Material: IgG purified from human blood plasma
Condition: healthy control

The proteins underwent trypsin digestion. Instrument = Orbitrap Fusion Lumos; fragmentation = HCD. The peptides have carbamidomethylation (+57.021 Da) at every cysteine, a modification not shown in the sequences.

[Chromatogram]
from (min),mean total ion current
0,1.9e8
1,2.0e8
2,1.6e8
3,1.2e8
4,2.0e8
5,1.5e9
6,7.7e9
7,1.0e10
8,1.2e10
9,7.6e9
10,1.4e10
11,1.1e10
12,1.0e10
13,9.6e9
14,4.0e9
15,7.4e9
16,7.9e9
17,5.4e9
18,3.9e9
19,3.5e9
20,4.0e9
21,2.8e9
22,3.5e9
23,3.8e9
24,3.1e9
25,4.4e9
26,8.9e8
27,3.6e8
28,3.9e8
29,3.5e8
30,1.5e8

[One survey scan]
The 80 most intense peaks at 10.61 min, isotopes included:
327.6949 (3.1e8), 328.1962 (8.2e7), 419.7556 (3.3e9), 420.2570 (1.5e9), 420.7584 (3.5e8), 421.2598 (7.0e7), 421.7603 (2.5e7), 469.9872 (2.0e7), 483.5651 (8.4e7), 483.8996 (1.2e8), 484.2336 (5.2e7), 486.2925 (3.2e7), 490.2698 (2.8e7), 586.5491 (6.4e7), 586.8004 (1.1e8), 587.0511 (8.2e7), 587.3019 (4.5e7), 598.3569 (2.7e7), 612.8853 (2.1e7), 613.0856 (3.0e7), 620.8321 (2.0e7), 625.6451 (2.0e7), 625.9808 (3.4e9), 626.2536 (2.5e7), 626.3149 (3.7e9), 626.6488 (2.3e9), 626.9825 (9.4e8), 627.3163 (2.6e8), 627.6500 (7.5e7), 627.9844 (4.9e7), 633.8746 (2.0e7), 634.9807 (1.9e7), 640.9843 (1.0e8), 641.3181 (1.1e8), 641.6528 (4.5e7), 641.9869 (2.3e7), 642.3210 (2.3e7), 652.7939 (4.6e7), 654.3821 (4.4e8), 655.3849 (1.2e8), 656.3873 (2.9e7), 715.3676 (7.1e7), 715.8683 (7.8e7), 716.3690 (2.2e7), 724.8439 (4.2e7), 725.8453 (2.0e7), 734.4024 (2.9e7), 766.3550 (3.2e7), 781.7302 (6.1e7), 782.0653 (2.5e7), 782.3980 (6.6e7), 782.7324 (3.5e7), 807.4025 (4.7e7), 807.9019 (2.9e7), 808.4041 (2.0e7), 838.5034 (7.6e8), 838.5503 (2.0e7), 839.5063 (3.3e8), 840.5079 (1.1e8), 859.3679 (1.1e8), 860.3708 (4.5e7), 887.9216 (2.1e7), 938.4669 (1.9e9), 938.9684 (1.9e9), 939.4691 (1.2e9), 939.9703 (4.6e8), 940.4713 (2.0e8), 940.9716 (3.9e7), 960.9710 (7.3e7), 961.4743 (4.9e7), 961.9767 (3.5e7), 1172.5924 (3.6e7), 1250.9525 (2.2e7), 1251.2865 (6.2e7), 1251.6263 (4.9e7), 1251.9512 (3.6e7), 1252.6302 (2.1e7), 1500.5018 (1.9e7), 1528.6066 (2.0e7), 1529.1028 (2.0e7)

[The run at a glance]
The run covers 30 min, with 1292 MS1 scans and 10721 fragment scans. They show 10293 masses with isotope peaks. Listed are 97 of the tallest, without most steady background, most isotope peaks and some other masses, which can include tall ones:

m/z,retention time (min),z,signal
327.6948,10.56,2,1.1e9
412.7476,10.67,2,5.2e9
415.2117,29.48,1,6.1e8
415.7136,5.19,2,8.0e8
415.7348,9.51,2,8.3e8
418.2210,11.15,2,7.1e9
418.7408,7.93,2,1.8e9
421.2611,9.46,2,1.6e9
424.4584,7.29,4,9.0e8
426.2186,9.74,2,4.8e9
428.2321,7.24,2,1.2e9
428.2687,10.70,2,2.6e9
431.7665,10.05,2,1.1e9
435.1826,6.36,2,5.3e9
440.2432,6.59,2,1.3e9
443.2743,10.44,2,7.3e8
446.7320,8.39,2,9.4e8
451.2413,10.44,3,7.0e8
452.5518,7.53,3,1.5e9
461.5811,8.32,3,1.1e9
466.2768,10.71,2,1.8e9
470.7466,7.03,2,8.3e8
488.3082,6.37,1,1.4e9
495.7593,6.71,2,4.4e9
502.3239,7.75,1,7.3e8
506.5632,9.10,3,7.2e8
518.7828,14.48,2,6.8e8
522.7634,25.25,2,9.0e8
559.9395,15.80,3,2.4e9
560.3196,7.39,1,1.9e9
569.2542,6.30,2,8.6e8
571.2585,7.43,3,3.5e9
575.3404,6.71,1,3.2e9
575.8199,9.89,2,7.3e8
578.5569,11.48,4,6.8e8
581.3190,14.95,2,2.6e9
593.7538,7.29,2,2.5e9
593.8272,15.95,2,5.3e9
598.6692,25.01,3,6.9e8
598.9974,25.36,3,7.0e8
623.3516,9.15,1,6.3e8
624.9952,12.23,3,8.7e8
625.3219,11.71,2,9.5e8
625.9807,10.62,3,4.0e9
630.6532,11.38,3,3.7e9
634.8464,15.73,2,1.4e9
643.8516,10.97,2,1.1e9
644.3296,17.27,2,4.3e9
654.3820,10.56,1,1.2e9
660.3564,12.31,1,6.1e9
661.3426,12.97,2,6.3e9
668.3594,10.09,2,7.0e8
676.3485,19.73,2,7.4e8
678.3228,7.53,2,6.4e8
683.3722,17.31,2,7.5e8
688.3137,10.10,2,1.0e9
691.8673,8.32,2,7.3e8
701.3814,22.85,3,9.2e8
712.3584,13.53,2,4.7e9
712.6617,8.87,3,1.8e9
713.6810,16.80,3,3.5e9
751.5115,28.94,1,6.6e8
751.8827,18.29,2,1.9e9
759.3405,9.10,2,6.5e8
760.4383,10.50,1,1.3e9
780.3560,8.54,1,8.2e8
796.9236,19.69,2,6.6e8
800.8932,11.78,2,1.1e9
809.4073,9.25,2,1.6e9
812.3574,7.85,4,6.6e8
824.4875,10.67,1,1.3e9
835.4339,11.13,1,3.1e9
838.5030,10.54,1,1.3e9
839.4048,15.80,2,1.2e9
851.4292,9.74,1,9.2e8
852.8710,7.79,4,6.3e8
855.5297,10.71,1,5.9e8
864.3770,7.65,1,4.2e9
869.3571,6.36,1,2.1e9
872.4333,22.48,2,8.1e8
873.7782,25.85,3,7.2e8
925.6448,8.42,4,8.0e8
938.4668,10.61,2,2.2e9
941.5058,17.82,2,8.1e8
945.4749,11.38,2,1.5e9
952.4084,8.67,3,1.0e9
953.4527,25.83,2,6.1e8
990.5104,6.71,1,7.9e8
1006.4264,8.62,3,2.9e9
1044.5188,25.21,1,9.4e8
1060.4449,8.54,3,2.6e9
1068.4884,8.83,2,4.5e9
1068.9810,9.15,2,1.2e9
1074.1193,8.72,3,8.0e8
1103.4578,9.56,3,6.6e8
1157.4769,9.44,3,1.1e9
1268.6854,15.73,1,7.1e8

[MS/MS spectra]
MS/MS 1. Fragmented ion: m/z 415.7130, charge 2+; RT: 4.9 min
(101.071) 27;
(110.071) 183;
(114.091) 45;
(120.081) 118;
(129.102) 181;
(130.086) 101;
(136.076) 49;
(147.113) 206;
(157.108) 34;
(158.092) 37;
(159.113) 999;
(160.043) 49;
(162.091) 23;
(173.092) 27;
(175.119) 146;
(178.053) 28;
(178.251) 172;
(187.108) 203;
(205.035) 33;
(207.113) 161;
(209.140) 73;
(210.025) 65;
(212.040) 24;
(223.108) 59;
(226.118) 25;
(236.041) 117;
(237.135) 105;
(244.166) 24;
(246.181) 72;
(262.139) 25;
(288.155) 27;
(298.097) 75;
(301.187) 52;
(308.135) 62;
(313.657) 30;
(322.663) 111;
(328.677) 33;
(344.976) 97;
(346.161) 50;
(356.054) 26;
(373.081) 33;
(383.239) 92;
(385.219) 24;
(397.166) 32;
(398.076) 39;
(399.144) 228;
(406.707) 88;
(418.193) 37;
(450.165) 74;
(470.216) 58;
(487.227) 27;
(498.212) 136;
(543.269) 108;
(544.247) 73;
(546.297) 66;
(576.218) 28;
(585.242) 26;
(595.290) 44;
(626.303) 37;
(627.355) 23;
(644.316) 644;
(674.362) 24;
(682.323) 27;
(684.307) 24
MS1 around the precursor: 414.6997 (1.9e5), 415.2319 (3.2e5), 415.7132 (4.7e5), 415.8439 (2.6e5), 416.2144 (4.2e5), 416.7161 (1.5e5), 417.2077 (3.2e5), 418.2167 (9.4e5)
Best candidate: SVTCHVK
Chance of being right: 95%
From: Immunoglobulin alpha-2 heavy chain (P0DOX2) (or a close relative)
Fragment annotation:
(101.071) 27 "?";
(110.071) 183 "H immonium";
(114.091) 45 "?";
(120.081) 118 "?";
(129.102) 181 "y1-H2O";
(130.086) 101 "y1-NH3";
(136.076) 49 "?";
(147.113) 206 "y1";
(157.108) 34 "?";
(158.092) 37 "?";
(159.113) 999 "a2";
(160.043) 49 "?";
(162.091) 23 "?";
(173.092) 27 "?";
(175.119) 146 "?";
(178.053) 28 "?";
(178.251) 172 "?";
(187.108) 203 "b2";
(205.035) 33 "?";
(207.113) 161 "?";
(209.140) 73 "internal-HV-CO";
(210.025) 65 "?";
(212.040) 24 "?";
(223.108) 59 "?";
(226.118) 25 "?";
(236.041) 117 "?";
(237.135) 105 "internal-HV";
(244.166) 24 "?";
(246.181) 72 "y2";
(262.139) 25 "?";
(288.155) 27 "b3";
(298.097) 75 "internal-CH";
(301.187) 52 "?";
(308.135) 62 "?";
(313.657) 30 "y5-H2O++";
(322.663) 111 "y5++";
(328.677) 33 "?";
(344.976) 97 "?";
(346.161) 50 "?";
(356.054) 26 "?";
(373.081) 33 "?";
(383.239) 92 "y3";
(385.219) 24 "?";
(397.166) 32 "internal-CHV";
(398.076) 39 "?";
(399.144) 228 "internal-TCH";
(406.707) 88 "parent-H2O++";
(418.193) 37 "?";
(450.165) 74 "?";
(470.216) 58 "?";
(487.227) 27 "?";
(498.212) 136 "internal-VTCH";
(543.269) 108 "y4";
(544.247) 73 "?";
(546.297) 66 "?";
(576.218) 28 "?";
(585.242) 26 "b5";
(595.290) 44 "?";
(626.303) 37 "y5-H2O";
(627.355) 23 "?";
(644.316) 644 "y5";
(674.362) 24 "?";
(682.323) 27 "?";
(684.307) 24 "b6"

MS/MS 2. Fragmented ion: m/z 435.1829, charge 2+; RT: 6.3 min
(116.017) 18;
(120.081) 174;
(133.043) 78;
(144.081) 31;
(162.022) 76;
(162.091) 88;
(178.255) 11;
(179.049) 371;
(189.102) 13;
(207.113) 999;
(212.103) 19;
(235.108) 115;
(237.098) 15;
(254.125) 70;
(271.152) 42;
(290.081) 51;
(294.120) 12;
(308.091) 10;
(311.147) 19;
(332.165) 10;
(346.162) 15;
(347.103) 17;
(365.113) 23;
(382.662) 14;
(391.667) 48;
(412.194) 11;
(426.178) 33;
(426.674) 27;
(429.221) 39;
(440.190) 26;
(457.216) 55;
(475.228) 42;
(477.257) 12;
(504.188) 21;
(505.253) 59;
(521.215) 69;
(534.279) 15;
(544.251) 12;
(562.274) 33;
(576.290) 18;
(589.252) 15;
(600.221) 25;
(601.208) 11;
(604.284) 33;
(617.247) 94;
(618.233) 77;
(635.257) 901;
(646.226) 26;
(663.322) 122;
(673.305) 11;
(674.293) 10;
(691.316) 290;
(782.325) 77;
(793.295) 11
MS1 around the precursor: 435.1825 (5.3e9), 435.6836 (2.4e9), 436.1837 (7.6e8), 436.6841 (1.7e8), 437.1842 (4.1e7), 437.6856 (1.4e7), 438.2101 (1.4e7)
Best candidate: SFNRGEC
Chance of being right: 99%
From: Immunoglobulin kappa light chain (P0DOX7) (or a close relative)
Fragment annotation:
(116.017) 18 "?";
(120.081) 174 "F immonium";
(133.043) 78 "C(cam) immonium";
(144.081) 31 "?";
(162.022) 76 "?";
(162.091) 88 "?";
(178.255) 11 "?";
(179.049) 371 "y1";
(189.102) 13 "?";
(207.113) 999 "a2";
(212.103) 19 "?";
(235.108) 115 "b2";
(237.098) 15 "?";
(254.125) 70 "?";
(271.152) 42 "internal-NR";
(290.081) 51 "y2-H2O";
(294.120) 12 "?";
(308.091) 10 "y2";
(311.147) 19 "?";
(332.165) 10 "?";
(346.162) 15 "b6++";
(347.103) 17 "y3-H2O";
(365.113) 23 "y3";
(382.662) 14 "y6-H2O++";
(391.667) 48 "y6++";
(412.194) 11 "?";
(426.178) 33 "parent-H2O++";
(426.674) 27 "parent-NH3++";
(429.221) 39 "?";
(440.190) 26 "?";
(457.216) 55 "internal-NRGE";
(475.228) 42 "?";
(477.257) 12 "a4";
(504.188) 21 "y4-NH3";
(505.253) 59 "b4";
(521.215) 69 "y4";
(534.279) 15 "a5";
(544.251) 12 "?";
(562.274) 33 "b5";
(576.290) 18 "?";
(589.252) 15 "?";
(600.221) 25 "?";
(601.208) 11 "?";
(604.284) 33 "?";
(617.247) 94 "y5-H2O";
(618.233) 77 "y5-NH3";
(635.257) 901 "y5";
(646.226) 26 "?";
(663.322) 122 "a6";
(673.305) 11 "b6-H2O";
(674.293) 10 "b6-NH3";
(691.316) 290 "b6";
(782.325) 77 "y6";
(793.295) 11 "?"

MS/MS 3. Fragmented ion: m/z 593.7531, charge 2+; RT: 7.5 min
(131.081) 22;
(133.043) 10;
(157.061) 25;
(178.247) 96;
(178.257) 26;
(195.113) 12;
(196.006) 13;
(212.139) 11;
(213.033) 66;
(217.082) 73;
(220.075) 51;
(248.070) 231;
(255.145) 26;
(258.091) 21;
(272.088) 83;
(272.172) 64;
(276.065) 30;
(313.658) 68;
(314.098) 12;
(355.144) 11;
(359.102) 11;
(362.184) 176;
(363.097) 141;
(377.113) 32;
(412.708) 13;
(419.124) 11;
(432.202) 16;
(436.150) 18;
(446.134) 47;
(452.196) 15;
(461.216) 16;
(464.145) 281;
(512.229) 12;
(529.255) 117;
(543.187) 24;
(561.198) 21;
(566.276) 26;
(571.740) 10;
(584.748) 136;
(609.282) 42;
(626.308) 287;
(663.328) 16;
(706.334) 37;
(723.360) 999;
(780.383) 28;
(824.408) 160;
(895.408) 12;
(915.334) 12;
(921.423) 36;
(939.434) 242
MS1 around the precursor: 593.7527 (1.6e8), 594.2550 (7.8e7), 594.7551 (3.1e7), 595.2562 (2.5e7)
Best candidate: SCDTPPPCPR
Chance of being right: 99%
From: Immunoglobulin heavy constant gamma 3 (IGHG3, P01860)
Fragment annotation:
(131.081) 22 "?";
(133.043) 10 "C(cam) immonium";
(157.061) 25 "?";
(178.247) 96 "?";
(178.257) 26 "?";
(195.113) 12 "internal-PP";
(196.006) 13 "?";
(212.139) 11 "?";
(213.033) 66 "?";
(217.082) 73 "internal-DT";
(220.075) 51 "a2";
(248.070) 231 "b2";
(255.145) 26 "y2-NH3";
(258.091) 21 "internal-PC";
(272.088) 83 "?";
(272.172) 64 "y2";
(276.065) 30 "internal-CD";
(313.658) 68 "y5++";
(314.098) 12 "?";
(355.144) 11 "internal-PPC";
(359.102) 11 "internal-CDT-H2O";
(362.184) 176 "y6++";
(363.097) 141 "b3";
(377.113) 32 "internal-CDT";
(412.708) 13 "y7++";
(419.124) 11 "?";
(432.202) 16 "y3";
(436.150) 18 "a4";
(446.134) 47 "b4-H2O";
(452.196) 15 "internal-PPPC";
(461.216) 16 "y8-H2O++";
(464.145) 281 "b4";
(512.229) 12 "y4-NH3";
(529.255) 117 "y4";
(543.187) 24 "b5-H2O";
(561.198) 21 "b5";
(566.276) 26 "?";
(571.740) 10 "?";
(584.748) 136 "parent-H2O++";
(609.282) 42 "y5-NH3";
(626.308) 287 "y5";
(663.328) 16 "?";
(706.334) 37 "y6-NH3";
(723.360) 999 "y6";
(780.383) 28 "?";
(824.408) 160 "y7";
(895.408) 12 "?";
(915.334) 12 "b8";
(921.423) 36 "y8-H2O";
(939.434) 242 "y8"

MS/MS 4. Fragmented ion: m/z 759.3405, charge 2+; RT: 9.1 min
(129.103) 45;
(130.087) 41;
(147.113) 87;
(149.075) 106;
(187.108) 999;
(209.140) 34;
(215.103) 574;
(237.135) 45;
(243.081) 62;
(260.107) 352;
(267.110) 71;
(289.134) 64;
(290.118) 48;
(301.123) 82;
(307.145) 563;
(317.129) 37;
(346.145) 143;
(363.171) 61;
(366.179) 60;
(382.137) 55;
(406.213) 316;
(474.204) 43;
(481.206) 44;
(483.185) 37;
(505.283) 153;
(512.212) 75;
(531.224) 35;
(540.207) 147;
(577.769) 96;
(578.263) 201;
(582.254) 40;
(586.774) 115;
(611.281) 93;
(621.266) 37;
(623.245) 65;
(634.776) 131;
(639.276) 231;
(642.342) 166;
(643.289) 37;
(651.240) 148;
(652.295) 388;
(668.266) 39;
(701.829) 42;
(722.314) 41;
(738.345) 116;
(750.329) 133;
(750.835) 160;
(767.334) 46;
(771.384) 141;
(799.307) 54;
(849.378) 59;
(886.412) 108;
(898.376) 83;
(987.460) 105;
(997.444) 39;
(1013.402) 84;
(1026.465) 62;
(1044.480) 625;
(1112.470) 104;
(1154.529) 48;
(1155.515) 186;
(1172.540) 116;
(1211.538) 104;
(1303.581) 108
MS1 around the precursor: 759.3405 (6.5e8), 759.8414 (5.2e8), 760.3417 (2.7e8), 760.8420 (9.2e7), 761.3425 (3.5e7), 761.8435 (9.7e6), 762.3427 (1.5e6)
Best candidate: DVMQGTDEHVVCK
Chance of being right: 99%
From: Immunoglobulin heavy constant mu (IGHM, P01871)
Fragment annotation:
(129.103) 45 "y1-H2O";
(130.087) 41 "y1-NH3";
(147.113) 87 "y1";
(149.075) 106 "?";
(187.108) 999 "a2";
(209.140) 34 "internal-HV-CO";
(215.103) 574 "b2";
(237.135) 45 "internal-HV";
(243.081) 62 "?";
(260.107) 352 "internal-MQ";
(267.110) 71 "internal-EH";
(289.134) 64 "y2-H2O";
(290.118) 48 "y2-NH3";
(301.123) 82 "?";
(307.145) 563 "y2";
(317.129) 37 "internal-MQG";
(346.145) 143 "b3";
(363.171) 61 "?";
(366.179) 60 "internal-EHV";
(382.137) 55 "internal-DEH";
(406.213) 316 "y3";
(474.204) 43 "b4";
(481.206) 44 "internal-DEHV";
(483.185) 37 "internal-TDEH";
(505.283) 153 "y4";
(512.212) 75 "?";
(531.224) 35 "b5";
(540.207) 147 "?";
(577.769) 96 "y10-H2O++";
(578.263) 201 "y10-NH3++";
(582.254) 40 "?";
(586.774) 115 "y10++";
(611.281) 93 "?";
(621.266) 37 "?";
(623.245) 65 "?";
(634.776) 131 "?";
(639.276) 231 "?";
(642.342) 166 "y5";
(643.289) 37 "y11-H2O++";
(651.240) 148 "?";
(652.295) 388 "y11++";
(668.266) 39 "?";
(701.829) 42 "y12++";
(722.314) 41 "?";
(738.345) 116 "?";
(750.329) 133 "?";
(750.835) 160 "parent-NH3++";
(767.334) 46 "?";
(771.384) 141 "y6";
(799.307) 54 "?";
(849.378) 59 "?";
(886.412) 108 "y7";
(898.376) 83 "?";
(987.460) 105 "y8";
(997.444) 39 "?";
(1013.402) 84 "b9";
(1026.465) 62 "y9-H2O";
(1044.480) 625 "y9";
(1112.470) 104 "b10";
(1154.529) 48 "y10-H2O";
(1155.515) 186 "y10-NH3";
(1172.540) 116 "y10";
(1211.538) 104 "b11";
(1303.581) 108 "y11"

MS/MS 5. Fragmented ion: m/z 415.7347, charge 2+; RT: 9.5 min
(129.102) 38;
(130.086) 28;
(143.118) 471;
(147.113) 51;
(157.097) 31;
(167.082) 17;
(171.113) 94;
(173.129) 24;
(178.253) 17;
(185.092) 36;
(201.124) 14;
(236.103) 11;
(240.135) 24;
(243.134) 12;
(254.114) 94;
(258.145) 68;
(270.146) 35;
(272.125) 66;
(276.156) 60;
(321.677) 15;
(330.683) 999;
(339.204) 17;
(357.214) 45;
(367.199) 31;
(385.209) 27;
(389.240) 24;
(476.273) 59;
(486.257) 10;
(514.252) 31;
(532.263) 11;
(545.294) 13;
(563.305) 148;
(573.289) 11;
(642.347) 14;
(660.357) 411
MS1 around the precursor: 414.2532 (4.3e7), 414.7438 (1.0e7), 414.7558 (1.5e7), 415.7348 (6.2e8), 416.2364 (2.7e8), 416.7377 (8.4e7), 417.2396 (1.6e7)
Best candidate: GLPSSIEK
Chance of being right: 99%
From: Immunoglobulin heavy constant gamma 4 (IGHG4, P01861)
Fragment annotation:
(129.102) 38 "y1-H2O";
(130.086) 28 "y1-NH3";
(143.118) 471 "a2";
(147.113) 51 "y1";
(157.097) 31 "internal-PS-CO";
(167.082) 17 "internal-PS-H2O";
(171.113) 94 "b2";
(173.129) 24 "internal-SI-CO";
(178.253) 17 "?";
(185.092) 36 "internal-PS";
(201.124) 14 "internal-SI";
(236.103) 11 "?";
(240.135) 24 "?";
(243.134) 12 "internal-IE";
(254.114) 94 "internal-PSS-H2O";
(258.145) 68 "y2-H2O";
(270.146) 35 "?";
(272.125) 66 "internal-PSS";
(276.156) 60 "y2";
(321.677) 15 "y6-H2O++";
(330.683) 999 "y6++";
(339.204) 17 "?";
(357.214) 45 "?";
(367.199) 31 "?";
(385.209) 27 "internal-LPSS";
(389.240) 24 "y3";
(476.273) 59 "y4";
(486.257) 10 "?";
(514.252) 31 "internal-PSSIE";
(532.263) 11 "?";
(545.294) 13 "y5-H2O";
(563.305) 148 "y5";
(573.289) 11 "?";
(642.347) 14 "y6-H2O";
(660.357) 411 "y6"

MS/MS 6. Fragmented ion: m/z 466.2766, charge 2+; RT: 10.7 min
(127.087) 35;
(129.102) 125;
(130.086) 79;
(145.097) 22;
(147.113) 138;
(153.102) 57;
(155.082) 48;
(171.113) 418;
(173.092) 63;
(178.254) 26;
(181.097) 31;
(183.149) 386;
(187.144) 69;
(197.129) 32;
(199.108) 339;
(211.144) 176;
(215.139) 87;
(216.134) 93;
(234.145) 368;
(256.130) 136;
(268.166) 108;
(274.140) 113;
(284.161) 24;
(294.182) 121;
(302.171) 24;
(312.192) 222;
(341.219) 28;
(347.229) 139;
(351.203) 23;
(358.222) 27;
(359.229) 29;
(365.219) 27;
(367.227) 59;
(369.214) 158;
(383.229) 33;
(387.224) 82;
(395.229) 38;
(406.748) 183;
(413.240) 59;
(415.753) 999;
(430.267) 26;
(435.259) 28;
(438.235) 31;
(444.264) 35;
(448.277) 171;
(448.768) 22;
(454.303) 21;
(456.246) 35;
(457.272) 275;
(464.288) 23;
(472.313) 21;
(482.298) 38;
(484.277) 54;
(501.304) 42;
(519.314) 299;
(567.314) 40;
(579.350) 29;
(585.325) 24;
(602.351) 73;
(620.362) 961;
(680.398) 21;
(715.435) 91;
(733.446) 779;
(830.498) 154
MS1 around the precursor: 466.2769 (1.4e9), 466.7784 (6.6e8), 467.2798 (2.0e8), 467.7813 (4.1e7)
Best candidate: TPLTATLSK
Chance of being right: 99%
From: Immunoglobulin heavy constant alpha 1 (IGHA1, P01876)
Fragment annotation:
(127.087) 35 "?";
(129.102) 125 "y1-H2O";
(130.086) 79 "y1-NH3";
(145.097) 22 "internal-TA-CO";
(147.113) 138 "y1";
(153.102) 57 "?";
(155.082) 48 "internal-TA-H2O";
(171.113) 418 "a2";
(173.092) 63 "internal-TA";
(178.254) 26 "?";
(181.097) 31 "b2-H2O";
(183.149) 386 "internal-PL-CO";
(187.144) 69 "internal-LT-CO";
(197.129) 32 "internal-LT-H2O";
(199.108) 339 "b2";
(211.144) 176 "internal-PL";
(215.139) 87 "internal-LT";
(216.134) 93 "y2-H2O";
(234.145) 368 "y2";
(256.130) 136 "internal-TAT-H2O";
(268.166) 108 "?";
(274.140) 113 "internal-TAT";
(284.161) 24 "?";
(294.182) 121 "b3-H2O";
(302.171) 24 "y6-NH3++";
(312.192) 222 "b3";
(341.219) 28 "?";
(347.229) 139 "y3";
(351.203) 23 "?";
(358.222) 27 "y7-H2O++";
(359.229) 29 "?";
(365.219) 27 "?";
(367.227) 59 "y7++";
(369.214) 158 "?";
(383.229) 33 "internal-PLTA";
(387.224) 82 "internal-LTAT";
(395.229) 38 "b4-H2O";
(406.748) 183 "y8-H2O++";
(413.240) 59 "b4";
(415.753) 999 "y8++";
(430.267) 26 "y4-H2O";
(435.259) 28 "?";
(438.235) 31 "?";
(444.264) 35 "?";
(448.277) 171 "y4";
(448.768) 22 "?";
(454.303) 21 "?";
(456.246) 35 "?";
(457.272) 275 "parent-H2O++";
(464.288) 23 "?";
(472.313) 21 "?";
(482.298) 38 "?";
(484.277) 54 "b5";
(501.304) 42 "y5-H2O";
(519.314) 299 "y5";
(567.314) 40 "b6-H2O";
(579.350) 29 "?";
(585.325) 24 "b6";
(602.351) 73 "y6-H2O";
(620.362) 961 "y6";
(680.398) 21 "b7-H2O";
(715.435) 91 "y7-H2O";
(733.446) 779 "y7";
(830.498) 154 "y8"

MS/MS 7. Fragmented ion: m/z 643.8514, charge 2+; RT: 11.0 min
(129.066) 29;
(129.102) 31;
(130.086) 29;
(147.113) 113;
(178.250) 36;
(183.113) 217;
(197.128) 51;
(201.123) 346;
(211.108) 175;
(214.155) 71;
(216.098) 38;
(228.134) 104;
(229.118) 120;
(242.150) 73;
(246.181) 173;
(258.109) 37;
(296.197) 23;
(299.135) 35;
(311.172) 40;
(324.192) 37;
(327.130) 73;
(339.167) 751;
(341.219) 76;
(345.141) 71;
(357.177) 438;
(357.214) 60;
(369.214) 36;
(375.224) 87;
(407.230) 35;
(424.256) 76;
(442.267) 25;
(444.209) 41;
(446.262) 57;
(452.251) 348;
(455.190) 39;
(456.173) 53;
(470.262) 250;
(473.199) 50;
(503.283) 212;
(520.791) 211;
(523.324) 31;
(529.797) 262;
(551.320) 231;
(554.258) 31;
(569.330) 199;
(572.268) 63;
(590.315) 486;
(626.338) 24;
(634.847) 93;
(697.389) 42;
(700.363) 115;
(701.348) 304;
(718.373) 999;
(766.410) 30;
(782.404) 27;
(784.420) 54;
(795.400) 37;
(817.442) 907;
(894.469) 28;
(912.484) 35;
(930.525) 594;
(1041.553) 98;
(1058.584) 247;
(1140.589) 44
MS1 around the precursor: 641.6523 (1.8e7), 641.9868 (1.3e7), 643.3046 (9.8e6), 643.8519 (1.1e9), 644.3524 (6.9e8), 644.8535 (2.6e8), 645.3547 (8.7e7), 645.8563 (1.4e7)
Best candidate: EVQLVQSGAEVK
Chance of being right: 99%
From: Immunoglobulin heavy variable 5-51 (IGHV5-51, A0A0C4DH38) (or a close relative)
Fragment annotation:
(129.066) 29 "internal-GA";
(129.102) 31 "y1-H2O";
(130.086) 29 "y1-NH3";
(147.113) 113 "y1";
(178.250) 36 "?";
(183.113) 217 "?";
(197.128) 51 "?";
(201.123) 346 "a2";
(211.108) 175 "b2-H2O";
(214.155) 71 "internal-QL-CO";
(216.098) 38 "internal-QS";
(228.134) 104 "internal-VQ";
(229.118) 120 "b2";
(242.150) 73 "internal-QL";
(246.181) 173 "y2";
(258.109) 37 "internal-GAE";
(296.197) 23 "?";
(299.135) 35 "?";
(311.172) 40 "?";
(324.192) 37 "?";
(327.130) 73 "?";
(339.167) 751 "b3-H2O";
(341.219) 76 "internal-VQL";
(345.141) 71 "internal-SGAE";
(357.177) 438 "b3";
(357.214) 60 "y3-H2O";
(369.214) 36 "?";
(375.224) 87 "y3";
(407.230) 35 "?";
(424.256) 76 "?";
(442.267) 25 "a4";
(444.209) 41 "?";
(446.262) 57 "y4";
(452.251) 348 "b4-H2O";
(455.190) 39 "?";
(456.173) 53 "?";
(470.262) 250 "b4";
(473.199) 50 "?";
(503.283) 212 "y5";
(520.791) 211 "y10-H2O++";
(523.324) 31 "?";
(529.797) 262 "y10++";
(551.320) 231 "b5-H2O";
(554.258) 31 "?";
(569.330) 199 "b5";
(572.268) 63 "?";
(590.315) 486 "y6";
(626.338) 24 "?";
(634.847) 93 "parent-H2O++";
(697.389) 42 "b6";
(700.363) 115 "y7-H2O";
(701.348) 304 "y7-NH3";
(718.373) 999 "y7";
(766.410) 30 "b7-H2O";
(782.404) 27 "?";
(784.420) 54 "b7";
(795.400) 37 "?";
(817.442) 907 "y8";
(894.469) 28 "b9-H2O";
(912.484) 35 "b9";
(930.525) 594 "y9";
(1041.553) 98 "y10-NH3";
(1058.584) 247 "y10";
(1140.589) 44 "b11"

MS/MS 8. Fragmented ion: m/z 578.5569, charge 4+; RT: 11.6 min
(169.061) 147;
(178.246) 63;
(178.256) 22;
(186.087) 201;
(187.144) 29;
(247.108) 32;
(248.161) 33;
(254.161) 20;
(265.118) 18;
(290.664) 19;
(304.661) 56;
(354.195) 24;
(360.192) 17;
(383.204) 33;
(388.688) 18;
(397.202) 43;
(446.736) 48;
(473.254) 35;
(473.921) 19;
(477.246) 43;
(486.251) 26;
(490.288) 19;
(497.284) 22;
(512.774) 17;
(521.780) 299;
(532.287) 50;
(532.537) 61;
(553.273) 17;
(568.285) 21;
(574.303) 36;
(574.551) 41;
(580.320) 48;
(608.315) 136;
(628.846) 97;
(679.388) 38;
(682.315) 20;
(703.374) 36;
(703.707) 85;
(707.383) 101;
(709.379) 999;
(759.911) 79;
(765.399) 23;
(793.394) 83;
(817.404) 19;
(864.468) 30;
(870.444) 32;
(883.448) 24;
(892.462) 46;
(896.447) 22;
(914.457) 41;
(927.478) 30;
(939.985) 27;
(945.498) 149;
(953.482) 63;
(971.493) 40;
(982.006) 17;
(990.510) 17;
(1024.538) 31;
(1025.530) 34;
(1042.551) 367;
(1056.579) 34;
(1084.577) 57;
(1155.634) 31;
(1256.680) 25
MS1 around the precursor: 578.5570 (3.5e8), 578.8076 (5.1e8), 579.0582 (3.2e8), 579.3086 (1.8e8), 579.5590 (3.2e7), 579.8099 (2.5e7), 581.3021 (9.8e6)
Best candidate: GQPREPQVYTLPPSRDELTK
Chance of being right: 99%
From: Immunoglobulin gamma-1 heavy chain (P0DOX5) (or a close relative)
Fragment annotation:
(169.061) 147 "b2-NH3";
(178.246) 63 "?";
(178.256) 22 "?";
(186.087) 201 "b2";
(187.144) 29 "?";
(247.108) 32 "internal-YT-H2O";
(248.161) 33 "y2";
(254.161) 20 "internal-PR";
(265.118) 18 "internal-YT";
(290.664) 19 "?";
(304.661) 56 "?";
(354.195) 24 "?";
(360.192) 17 "?";
(383.204) 33 "internal-PRE";
(388.688) 18 "b7-NH3++";
(397.202) 43 "b7++";
(446.736) 48 "b8++";
(473.254) 35 "y8++";
(473.921) 19 "y12+++";
(477.246) 43 "?";
(486.251) 26 "?";
(490.288) 19 "y4";
(497.284) 22 "?";
(512.774) 17 "y9-H2O++";
(521.780) 299 "y9++";
(532.287) 50 "y18++++";
(532.537) 61 "y18++++ M+1";
(553.273) 17 "internal-PPSRD";
(568.285) 21 "b5";
(574.303) 36 "parent-NH3++++";
(574.551) 41 "parent-NH3++++ M+1";
(580.320) 48 "?";
(608.315) 136 "internal-PREPQ";
(628.846) 97 "y11++";
(679.388) 38 "?";
(682.315) 20 "internal-PPSRDE";
(703.374) 36 "?";
(703.707) 85 "?";
(707.383) 101 "internal-PREPQV";
(709.379) 999 "y18+++";
(759.911) 79 "y13++";
(765.399) 23 "a7";
(793.394) 83 "b7";
(817.404) 19 "?";
(864.468) 30 "a8";
(870.444) 32 "?";
(883.448) 24 "?";
(892.462) 46 "b8";
(896.447) 22 "?";
(914.457) 41 "?";
(927.478) 30 "?";
(939.985) 27 "?";
(945.498) 149 "y8";
(953.482) 63 "?";
(971.493) 40 "?";
(982.006) 17 "?";
(990.510) 17 "?";
(1024.538) 31 "y9-H2O";
(1025.530) 34 "y9-NH3";
(1042.551) 367 "y9";
(1056.579) 34 "?";
(1084.577) 57 "?";
(1155.634) 31 "y10";
(1256.680) 25 "y11"

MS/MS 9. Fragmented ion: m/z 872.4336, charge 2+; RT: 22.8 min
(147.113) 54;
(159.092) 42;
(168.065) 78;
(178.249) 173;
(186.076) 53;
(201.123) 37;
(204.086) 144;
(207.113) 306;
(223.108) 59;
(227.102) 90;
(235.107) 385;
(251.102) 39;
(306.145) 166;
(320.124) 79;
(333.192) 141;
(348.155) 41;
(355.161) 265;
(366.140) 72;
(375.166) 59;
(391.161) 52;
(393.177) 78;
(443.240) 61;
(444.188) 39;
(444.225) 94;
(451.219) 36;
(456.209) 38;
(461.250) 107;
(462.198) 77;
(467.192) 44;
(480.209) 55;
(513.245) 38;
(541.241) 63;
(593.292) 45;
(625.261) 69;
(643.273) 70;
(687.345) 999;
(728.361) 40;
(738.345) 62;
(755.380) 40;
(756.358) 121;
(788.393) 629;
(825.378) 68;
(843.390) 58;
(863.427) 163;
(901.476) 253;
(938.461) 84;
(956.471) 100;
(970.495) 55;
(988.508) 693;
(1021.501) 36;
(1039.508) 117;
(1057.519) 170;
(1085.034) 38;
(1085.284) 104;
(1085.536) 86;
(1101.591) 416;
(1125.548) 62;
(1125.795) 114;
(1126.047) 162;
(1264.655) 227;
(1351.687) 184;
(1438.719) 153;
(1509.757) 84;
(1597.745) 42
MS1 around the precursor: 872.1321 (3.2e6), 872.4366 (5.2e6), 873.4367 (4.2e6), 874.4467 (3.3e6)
Best candidate: YAASSYLSLTPEQWK
Chance of being right: 99%
From: Immunoglobulin lambda-1 light chain (P0DOX8) (or a close relative)
Fragment annotation:
(147.113) 54 "y1";
(159.092) 42 "W immonium";
(168.065) 78 "?";
(178.249) 173 "?";
(186.076) 53 "?";
(201.123) 37 "internal-LS";
(204.086) 144 "?";
(207.113) 306 "a2";
(223.108) 59 "internal-SY-CO";
(227.102) 90 "internal-PE";
(235.107) 385 "b2";
(251.102) 39 "internal-SY";
(306.145) 166 "b3";
(320.124) 79 "?";
(333.192) 141 "y2";
(348.155) 41 "?";
(355.161) 265 "internal-PEQ";
(366.140) 72 "?";
(375.166) 59 "b4-H2O";
(391.161) 52 "?";
(393.177) 78 "b4";
(443.240) 61 "y3-H2O";
(444.188) 39 "internal-EQW";
(444.225) 94 "y3-NH3";
(451.219) 36 "internal-SSYL";
(456.209) 38 "internal-TPEQ";
(461.250) 107 "y3";
(462.198) 77 "b5-H2O";
(467.192) 44 "?";
(480.209) 55 "b5";
(513.245) 38 "?";
(541.241) 63 "internal-PEQW";
(593.292) 45 "?";
(625.261) 69 "b6-H2O";
(643.273) 70 "b6";
(687.345) 999 "y5";
(728.361) 40 "a7";
(738.345) 62 "b7-H2O";
(755.380) 40 "y13++";
(756.358) 121 "b7";
(788.393) 629 "y6";
(825.378) 68 "b8-H2O";
(843.390) 58 "b8";
(863.427) 163 "parent-H2O++";
(901.476) 253 "y7";
(938.461) 84 "b9-H2O";
(956.471) 100 "b9";
(970.495) 55 "y8-H2O";
(988.508) 693 "y8";
(1021.501) 36 "?";
(1039.508) 117 "b10-H2O";
(1057.519) 170 "b10";
(1085.034) 38 "?";
(1085.284) 104 "?";
(1085.536) 86 "?";
(1101.591) 416 "y9";
(1125.548) 62 "?";
(1125.795) 114 "?";
(1126.047) 162 "?";
(1264.655) 227 "y10";
(1351.687) 184 "y11";
(1438.719) 153 "y12";
(1509.757) 84 "y13";
(1597.745) 42 "b14"

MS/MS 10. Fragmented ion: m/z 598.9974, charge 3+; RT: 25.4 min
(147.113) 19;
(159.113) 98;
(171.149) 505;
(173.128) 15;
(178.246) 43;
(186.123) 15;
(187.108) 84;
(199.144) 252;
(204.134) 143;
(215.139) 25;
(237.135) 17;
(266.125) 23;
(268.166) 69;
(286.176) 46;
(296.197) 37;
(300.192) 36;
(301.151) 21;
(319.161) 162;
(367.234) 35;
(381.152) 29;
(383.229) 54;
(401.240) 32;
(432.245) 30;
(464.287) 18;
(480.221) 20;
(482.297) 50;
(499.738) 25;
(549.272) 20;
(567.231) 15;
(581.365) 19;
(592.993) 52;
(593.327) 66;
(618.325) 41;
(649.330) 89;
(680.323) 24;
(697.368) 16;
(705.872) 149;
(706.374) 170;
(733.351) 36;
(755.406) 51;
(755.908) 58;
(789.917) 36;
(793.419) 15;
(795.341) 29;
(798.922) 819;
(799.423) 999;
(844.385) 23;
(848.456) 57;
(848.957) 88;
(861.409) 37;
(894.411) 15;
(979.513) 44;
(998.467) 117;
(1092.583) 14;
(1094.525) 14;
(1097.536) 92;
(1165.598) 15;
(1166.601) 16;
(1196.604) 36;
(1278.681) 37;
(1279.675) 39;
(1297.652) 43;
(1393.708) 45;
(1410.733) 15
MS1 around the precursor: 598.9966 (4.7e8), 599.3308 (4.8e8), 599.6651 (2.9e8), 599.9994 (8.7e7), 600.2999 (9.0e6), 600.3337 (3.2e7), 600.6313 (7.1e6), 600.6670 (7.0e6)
Best candidate: VVSVLTVVHQDWLN[Deamidated]GK
Chance of being right: 99%
From: Immunoglobulin heavy constant gamma 2 (IGHG2, P01859)
Fragment annotation:
(147.113) 19 "y1";
(159.113) 98 "?";
(171.149) 505 "a2";
(173.128) 15 "?";
(178.246) 43 "?";
(186.123) 15 "y2-H2O";
(187.108) 84 "y2-NH3";
(199.144) 252 "b2";
(204.134) 143 "y2";
(215.139) 25 "internal-LT";
(237.135) 17 "internal-VH";
(266.125) 23 "internal-HQ";
(268.166) 69 "b3-H2O";
(286.176) 46 "b3";
(296.197) 37 "?";
(300.192) 36 "internal-SVL";
(301.151) 21 "y5-NH3++";
(319.161) 162 "y3";
(367.234) 35 "b4-H2O";
(381.152) 29 "internal-HQD";
(383.229) 54 "?";
(401.240) 32 "internal-SVLT";
(432.245) 30 "y4";
(464.287) 18 "?";
(480.221) 20 "internal-VHQD";
(482.297) 50 "?";
(499.738) 25 "y8++";
(549.272) 20 "y9++";
(567.231) 15 "internal-HQDW";
(581.365) 19 "b6-H2O";
(592.993) 52 "parent-H2O+++";
(593.327) 66 "parent-H2O+++ M+1";
(618.325) 41 "y5";
(649.330) 89 "y11++";
(680.323) 24 "?";
(697.368) 16 "?";
(705.872) 149 "y12++";
(706.374) 170 "y12++ M+1";
(733.351) 36 "y6";
(755.406) 51 "y13++";
(755.908) 58 "y13++ M+1";
(789.917) 36 "y14-H2O++";
(793.419) 15 "?";
(795.341) 29 "?";
(798.922) 819 "y14++";
(799.423) 999 "y14++ M+1";
(844.385) 23 "y7-NH3";
(848.456) 57 "y15++";
(848.957) 88 "y15++ M+1";
(861.409) 37 "y7";
(894.411) 15 "?";
(979.513) 44 "?";
(998.467) 117 "y8";
(1092.583) 14 "?";
(1094.525) 14 "?";
(1097.536) 92 "y9";
(1165.598) 15 "?";
(1166.601) 16 "?";
(1196.604) 36 "y10";
(1278.681) 37 "?";
(1279.675) 39 "?";
(1297.652) 43 "y11";
(1393.708) 45 "y12-NH3";
(1410.733) 15 "y12"

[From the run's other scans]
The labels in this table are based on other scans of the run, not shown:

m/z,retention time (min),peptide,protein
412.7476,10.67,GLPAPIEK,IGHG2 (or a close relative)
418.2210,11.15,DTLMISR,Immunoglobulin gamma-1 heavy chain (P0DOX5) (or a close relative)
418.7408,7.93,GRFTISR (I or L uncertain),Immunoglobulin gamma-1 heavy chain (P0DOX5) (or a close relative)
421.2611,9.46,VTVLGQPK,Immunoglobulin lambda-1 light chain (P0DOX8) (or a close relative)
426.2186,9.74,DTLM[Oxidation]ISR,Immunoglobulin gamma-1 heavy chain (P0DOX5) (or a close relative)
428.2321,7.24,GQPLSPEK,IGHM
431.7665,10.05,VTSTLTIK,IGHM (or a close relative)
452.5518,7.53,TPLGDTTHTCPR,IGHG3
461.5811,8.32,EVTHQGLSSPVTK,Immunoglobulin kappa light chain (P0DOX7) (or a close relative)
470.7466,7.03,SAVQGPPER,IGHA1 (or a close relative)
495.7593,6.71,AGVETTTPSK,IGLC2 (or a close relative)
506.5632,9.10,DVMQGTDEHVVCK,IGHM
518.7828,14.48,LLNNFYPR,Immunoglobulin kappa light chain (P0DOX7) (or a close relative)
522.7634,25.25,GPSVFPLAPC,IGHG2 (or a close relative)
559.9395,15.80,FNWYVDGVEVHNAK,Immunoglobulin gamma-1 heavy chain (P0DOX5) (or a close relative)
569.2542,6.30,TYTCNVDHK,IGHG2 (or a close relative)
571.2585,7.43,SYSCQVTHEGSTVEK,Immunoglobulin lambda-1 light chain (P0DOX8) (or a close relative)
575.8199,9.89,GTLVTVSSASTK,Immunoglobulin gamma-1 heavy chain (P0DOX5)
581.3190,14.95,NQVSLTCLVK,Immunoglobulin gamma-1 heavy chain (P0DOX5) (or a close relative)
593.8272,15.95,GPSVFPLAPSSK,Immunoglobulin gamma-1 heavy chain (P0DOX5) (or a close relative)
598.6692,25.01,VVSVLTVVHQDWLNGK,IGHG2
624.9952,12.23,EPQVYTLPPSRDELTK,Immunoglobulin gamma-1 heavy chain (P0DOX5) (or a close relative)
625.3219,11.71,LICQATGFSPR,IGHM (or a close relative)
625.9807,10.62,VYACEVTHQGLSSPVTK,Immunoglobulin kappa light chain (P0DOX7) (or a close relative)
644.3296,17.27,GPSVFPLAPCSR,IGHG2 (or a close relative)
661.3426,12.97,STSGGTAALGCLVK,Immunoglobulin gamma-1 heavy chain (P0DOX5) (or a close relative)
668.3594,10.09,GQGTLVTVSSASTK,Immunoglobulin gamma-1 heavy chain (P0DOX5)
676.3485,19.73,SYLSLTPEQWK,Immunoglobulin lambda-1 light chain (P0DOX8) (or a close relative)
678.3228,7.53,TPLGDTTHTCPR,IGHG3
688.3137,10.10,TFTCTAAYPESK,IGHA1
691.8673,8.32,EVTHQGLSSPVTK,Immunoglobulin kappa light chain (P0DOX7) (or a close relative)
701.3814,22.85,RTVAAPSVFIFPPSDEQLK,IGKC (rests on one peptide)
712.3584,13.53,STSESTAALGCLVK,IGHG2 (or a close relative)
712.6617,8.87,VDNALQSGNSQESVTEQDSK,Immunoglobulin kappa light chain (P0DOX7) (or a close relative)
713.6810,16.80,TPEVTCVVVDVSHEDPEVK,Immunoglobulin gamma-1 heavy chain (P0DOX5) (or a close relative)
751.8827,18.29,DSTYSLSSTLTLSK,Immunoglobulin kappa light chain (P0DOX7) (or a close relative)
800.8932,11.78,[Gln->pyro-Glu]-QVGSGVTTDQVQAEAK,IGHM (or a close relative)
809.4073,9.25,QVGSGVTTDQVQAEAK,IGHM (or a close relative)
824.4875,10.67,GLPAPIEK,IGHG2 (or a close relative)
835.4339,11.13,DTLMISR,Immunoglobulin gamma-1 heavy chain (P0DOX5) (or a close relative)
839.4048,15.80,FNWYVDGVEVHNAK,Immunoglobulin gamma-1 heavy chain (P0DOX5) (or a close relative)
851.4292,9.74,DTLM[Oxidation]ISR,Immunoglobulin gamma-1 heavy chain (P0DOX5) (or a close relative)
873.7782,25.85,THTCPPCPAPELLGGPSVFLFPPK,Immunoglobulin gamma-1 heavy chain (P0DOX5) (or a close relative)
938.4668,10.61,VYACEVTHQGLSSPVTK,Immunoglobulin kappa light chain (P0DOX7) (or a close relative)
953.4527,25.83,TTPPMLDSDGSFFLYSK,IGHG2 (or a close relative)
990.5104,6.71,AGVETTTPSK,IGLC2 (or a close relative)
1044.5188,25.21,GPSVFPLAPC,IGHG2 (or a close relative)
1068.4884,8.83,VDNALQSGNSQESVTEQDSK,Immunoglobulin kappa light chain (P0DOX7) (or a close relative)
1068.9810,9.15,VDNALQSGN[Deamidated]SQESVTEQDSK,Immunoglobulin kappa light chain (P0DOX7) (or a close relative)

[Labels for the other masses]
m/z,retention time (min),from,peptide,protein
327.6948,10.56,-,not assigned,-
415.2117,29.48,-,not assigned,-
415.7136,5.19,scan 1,SVTCHVK,Immunoglobulin alpha-2 heavy chain (P0DOX2) (or a close relative)
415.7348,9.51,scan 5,GLPSSIEK,IGHG4
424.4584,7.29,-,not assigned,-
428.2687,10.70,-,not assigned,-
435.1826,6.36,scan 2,SFNRGEC,Immunoglobulin kappa light chain (P0DOX7) (or a close relative)
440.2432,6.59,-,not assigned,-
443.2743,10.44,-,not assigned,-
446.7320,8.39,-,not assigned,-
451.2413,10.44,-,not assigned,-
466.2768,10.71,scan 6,TPLTATLSK,IGHA1
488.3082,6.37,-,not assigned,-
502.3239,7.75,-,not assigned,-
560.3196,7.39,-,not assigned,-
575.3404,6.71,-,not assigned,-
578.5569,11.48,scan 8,GQPREPQVYTLPPSRDELTK,Immunoglobulin gamma-1 heavy chain (P0DOX5) (or a close relative)
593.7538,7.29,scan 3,SCDTPPPCPR,IGHG3
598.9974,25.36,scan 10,VVSVLTVVHQDWLN[Deamidated]GK,IGHG2
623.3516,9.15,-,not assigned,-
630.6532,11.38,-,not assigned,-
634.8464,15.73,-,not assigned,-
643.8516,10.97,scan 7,EVQLVQSGAEVK,IGHV5-51 (or a close relative)
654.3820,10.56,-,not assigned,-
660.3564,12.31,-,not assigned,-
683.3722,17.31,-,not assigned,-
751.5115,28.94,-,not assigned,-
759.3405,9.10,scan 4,DVMQGTDEHVVCK,IGHM
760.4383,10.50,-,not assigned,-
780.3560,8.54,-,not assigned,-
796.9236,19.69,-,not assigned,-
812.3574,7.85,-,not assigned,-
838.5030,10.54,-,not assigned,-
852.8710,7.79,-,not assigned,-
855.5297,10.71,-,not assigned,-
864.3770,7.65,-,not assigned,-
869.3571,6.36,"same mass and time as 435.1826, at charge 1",SFNRGEC,Immunoglobulin kappa light chain (P0DOX7) (or a close relative)
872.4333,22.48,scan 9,YAASSYLSLTPEQWK,Immunoglobulin lambda-1 light chain (P0DOX8) (or a close relative)
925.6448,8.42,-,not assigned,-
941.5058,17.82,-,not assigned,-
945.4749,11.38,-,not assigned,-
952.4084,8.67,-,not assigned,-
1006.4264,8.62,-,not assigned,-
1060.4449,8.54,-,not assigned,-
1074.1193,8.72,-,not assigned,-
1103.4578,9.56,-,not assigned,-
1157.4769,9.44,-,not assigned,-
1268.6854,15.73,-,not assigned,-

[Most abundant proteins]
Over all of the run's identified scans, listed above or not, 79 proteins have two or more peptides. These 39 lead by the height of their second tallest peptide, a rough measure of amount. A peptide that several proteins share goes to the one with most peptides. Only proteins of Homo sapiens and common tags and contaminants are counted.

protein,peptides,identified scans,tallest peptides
Immunoglobulin gamma-1 heavy chain (P0DOX5),80,328,7.1e9 6.4e9 6.3e9
"Immunoglobulin heavy constant gamma 2 (IGHG2, P01859)",34,237,5.2e9 4.7e9 4.3e9
Immunoglobulin kappa light chain (P0DOX7),40,180,5.3e9 4.5e9 4.0e9
Immunoglobulin lambda-1 light chain (P0DOX8) (or a close relative),20,67,3.5e9 1.6e9 8.7e8
"Immunoglobulin heavy constant gamma 3 (IGHG3, P01860)",6,23,2.5e9 1.5e9 2.7e8
"Immunoglobulin heavy constant mu (IGHM, P01871)",27,113,1.6e9 1.2e9 1.1e9
"Immunoglobulin heavy constant alpha 1 (IGHA1, P01876)",14,58,1.8e9 1.0e9 8.3e8
"Immunoglobulin lambda constant 2 (IGLC2, P0DOY2) (or a close relative)",5,24,4.4e9 5.6e8 3.4e6
Immunoglobulin alpha-2 heavy chain (P0DOX2),26,75,8.0e8 5.0e8 4.4e8
"Immunoglobulin kappa variable 2D-28 (IGKV2D-28, P01615)",3,6,6.7e8 2.6e8 7.6e6
"Protease 1 (P15636, Achromobacter lyticus), a common contaminant",12,42,3.2e8 2.5e8 2.0e8
"Immunoglobulin kappa variable 3-20 (IGKV3-20, P01619)",8,19,5.2e8 2.3e8 1.9e8
"Immunoglobulin heavy variable 3-72 (IGHV3-72, A0A0B4J1Y9)",7,16,5.1e8 2.1e8 1.1e8
"Immunoglobulin lambda variable 1-51 (IGLV1-51, P01701)",7,16,4.4e8 2.1e8 6.1e7
"Immunoglobulin heavy variable 3-7 (IGHV3-7, P01780)",5,10,4.2e8 2.1e8 5.9e7
"Immunoglobulin kappa variable 4-1 (IGKV4-1, P06312)",5,13,3.2e8 2.0e8 8.5e7
"Immunoglobulin kappa variable 2-30 (IGKV2-30, P06310)",10,23,2.7e8 1.9e8 9.1e7
"Immunoglobulin heavy constant gamma 4 (IGHG4, P01861)",9,73,8.3e8 1.7e8 7.8e7
"Complement C1q subcomponent subunit A (C1QA, P02745)",3,5,1.8e8 1.6e8 6.3e7
"Fibronectin (FN1, P02751)",62,137,2.6e8 1.5e8 1.3e8
"Albumin (ALB, P02768)",33,65,2.1e8 1.4e8 1.4e8
"Immunoglobulin heavy variable 4-34 (IGHV4-34, P06331) (or a close relative)",3,12,1.5e8 1.4e8 4.4e7
"Immunoglobulin G-binding protein A (spa, P38507, Staphylococcus aureus), a common contaminant",11,20,1.4e8 1.2e8 9.0e7
"Complement C1q subcomponent subunit C (C1QC, P02747)",4,9,1.2e8 1.2e8 9.5e7
"Immunoglobulin J chain (JCHAIN, P01591)",9,23,3.7e8 1.1e8 1.1e8
"Immunoglobulin lambda variable 7-46 (IGLV7-46, A0A075B6I9) (or a close relative)",2,3,1.7e8 1.1e8
"Immunoglobulin lambda variable 3-27 (IGLV3-27, P01718)",4,8,1.9e8 1.0e8 8.2e7
"Immunoglobulin lambda variable 8-61 (IGLV8-61, A0A075B6I0)",3,7,2.0e8 1.0e8 9.4e7
"Immunoglobulin heavy variable 3-23 (IGHV3-23, P01764)",11,16,1.5e8 9.8e7 7.2e7
"Immunoglobulin G-binding protein G (spg, P06654, Streptococcus sp.), a common contaminant",4,8,9.7e7 9.6e7 4.2e7
"Immunoglobulin kappa variable 3D-15 (IGKV3D-15, A0A087WSY6)",7,11,2.4e8 8.7e7 7.9e7
"Immunoglobulin kappa variable 2D-29 (IGKV2D-29, A0A075B6S2)",4,7,8.7e7 8.6e7 1.4e7
"Immunoglobulin kappa variable 1-39 (IGKV1-39, P01597) (or a close relative)",11,22,8.5e7 8.5e7 7.9e7
"Immunoglobulin heavy variable 2-5 (IGHV2-5, P01817)",2,2,9.4e7 8.2e7
"Immunoglobulin heavy variable 3-74 (IGHV3-74, A0A0B4J1X5)",3,7,2.0e8 8.1e7 4.2e7
"Immunoglobulin kappa variable 1-27 (IGKV1-27, A0A075B6S5) (or a close relative)",6,11,1.8e8 7.6e7 5.0e7
"Complement C1q subcomponent subunit B (C1QB, P02746)",6,10,1.3e8 7.6e7 6.4e7
"CD5 antigen-like (CD5L, O43866)",18,32,7.5e7 7.3e7 7.3e7
"C4b-binding protein alpha chain (C4BPA, P04003)",17,31,8.1e7 6.6e7 5.9e7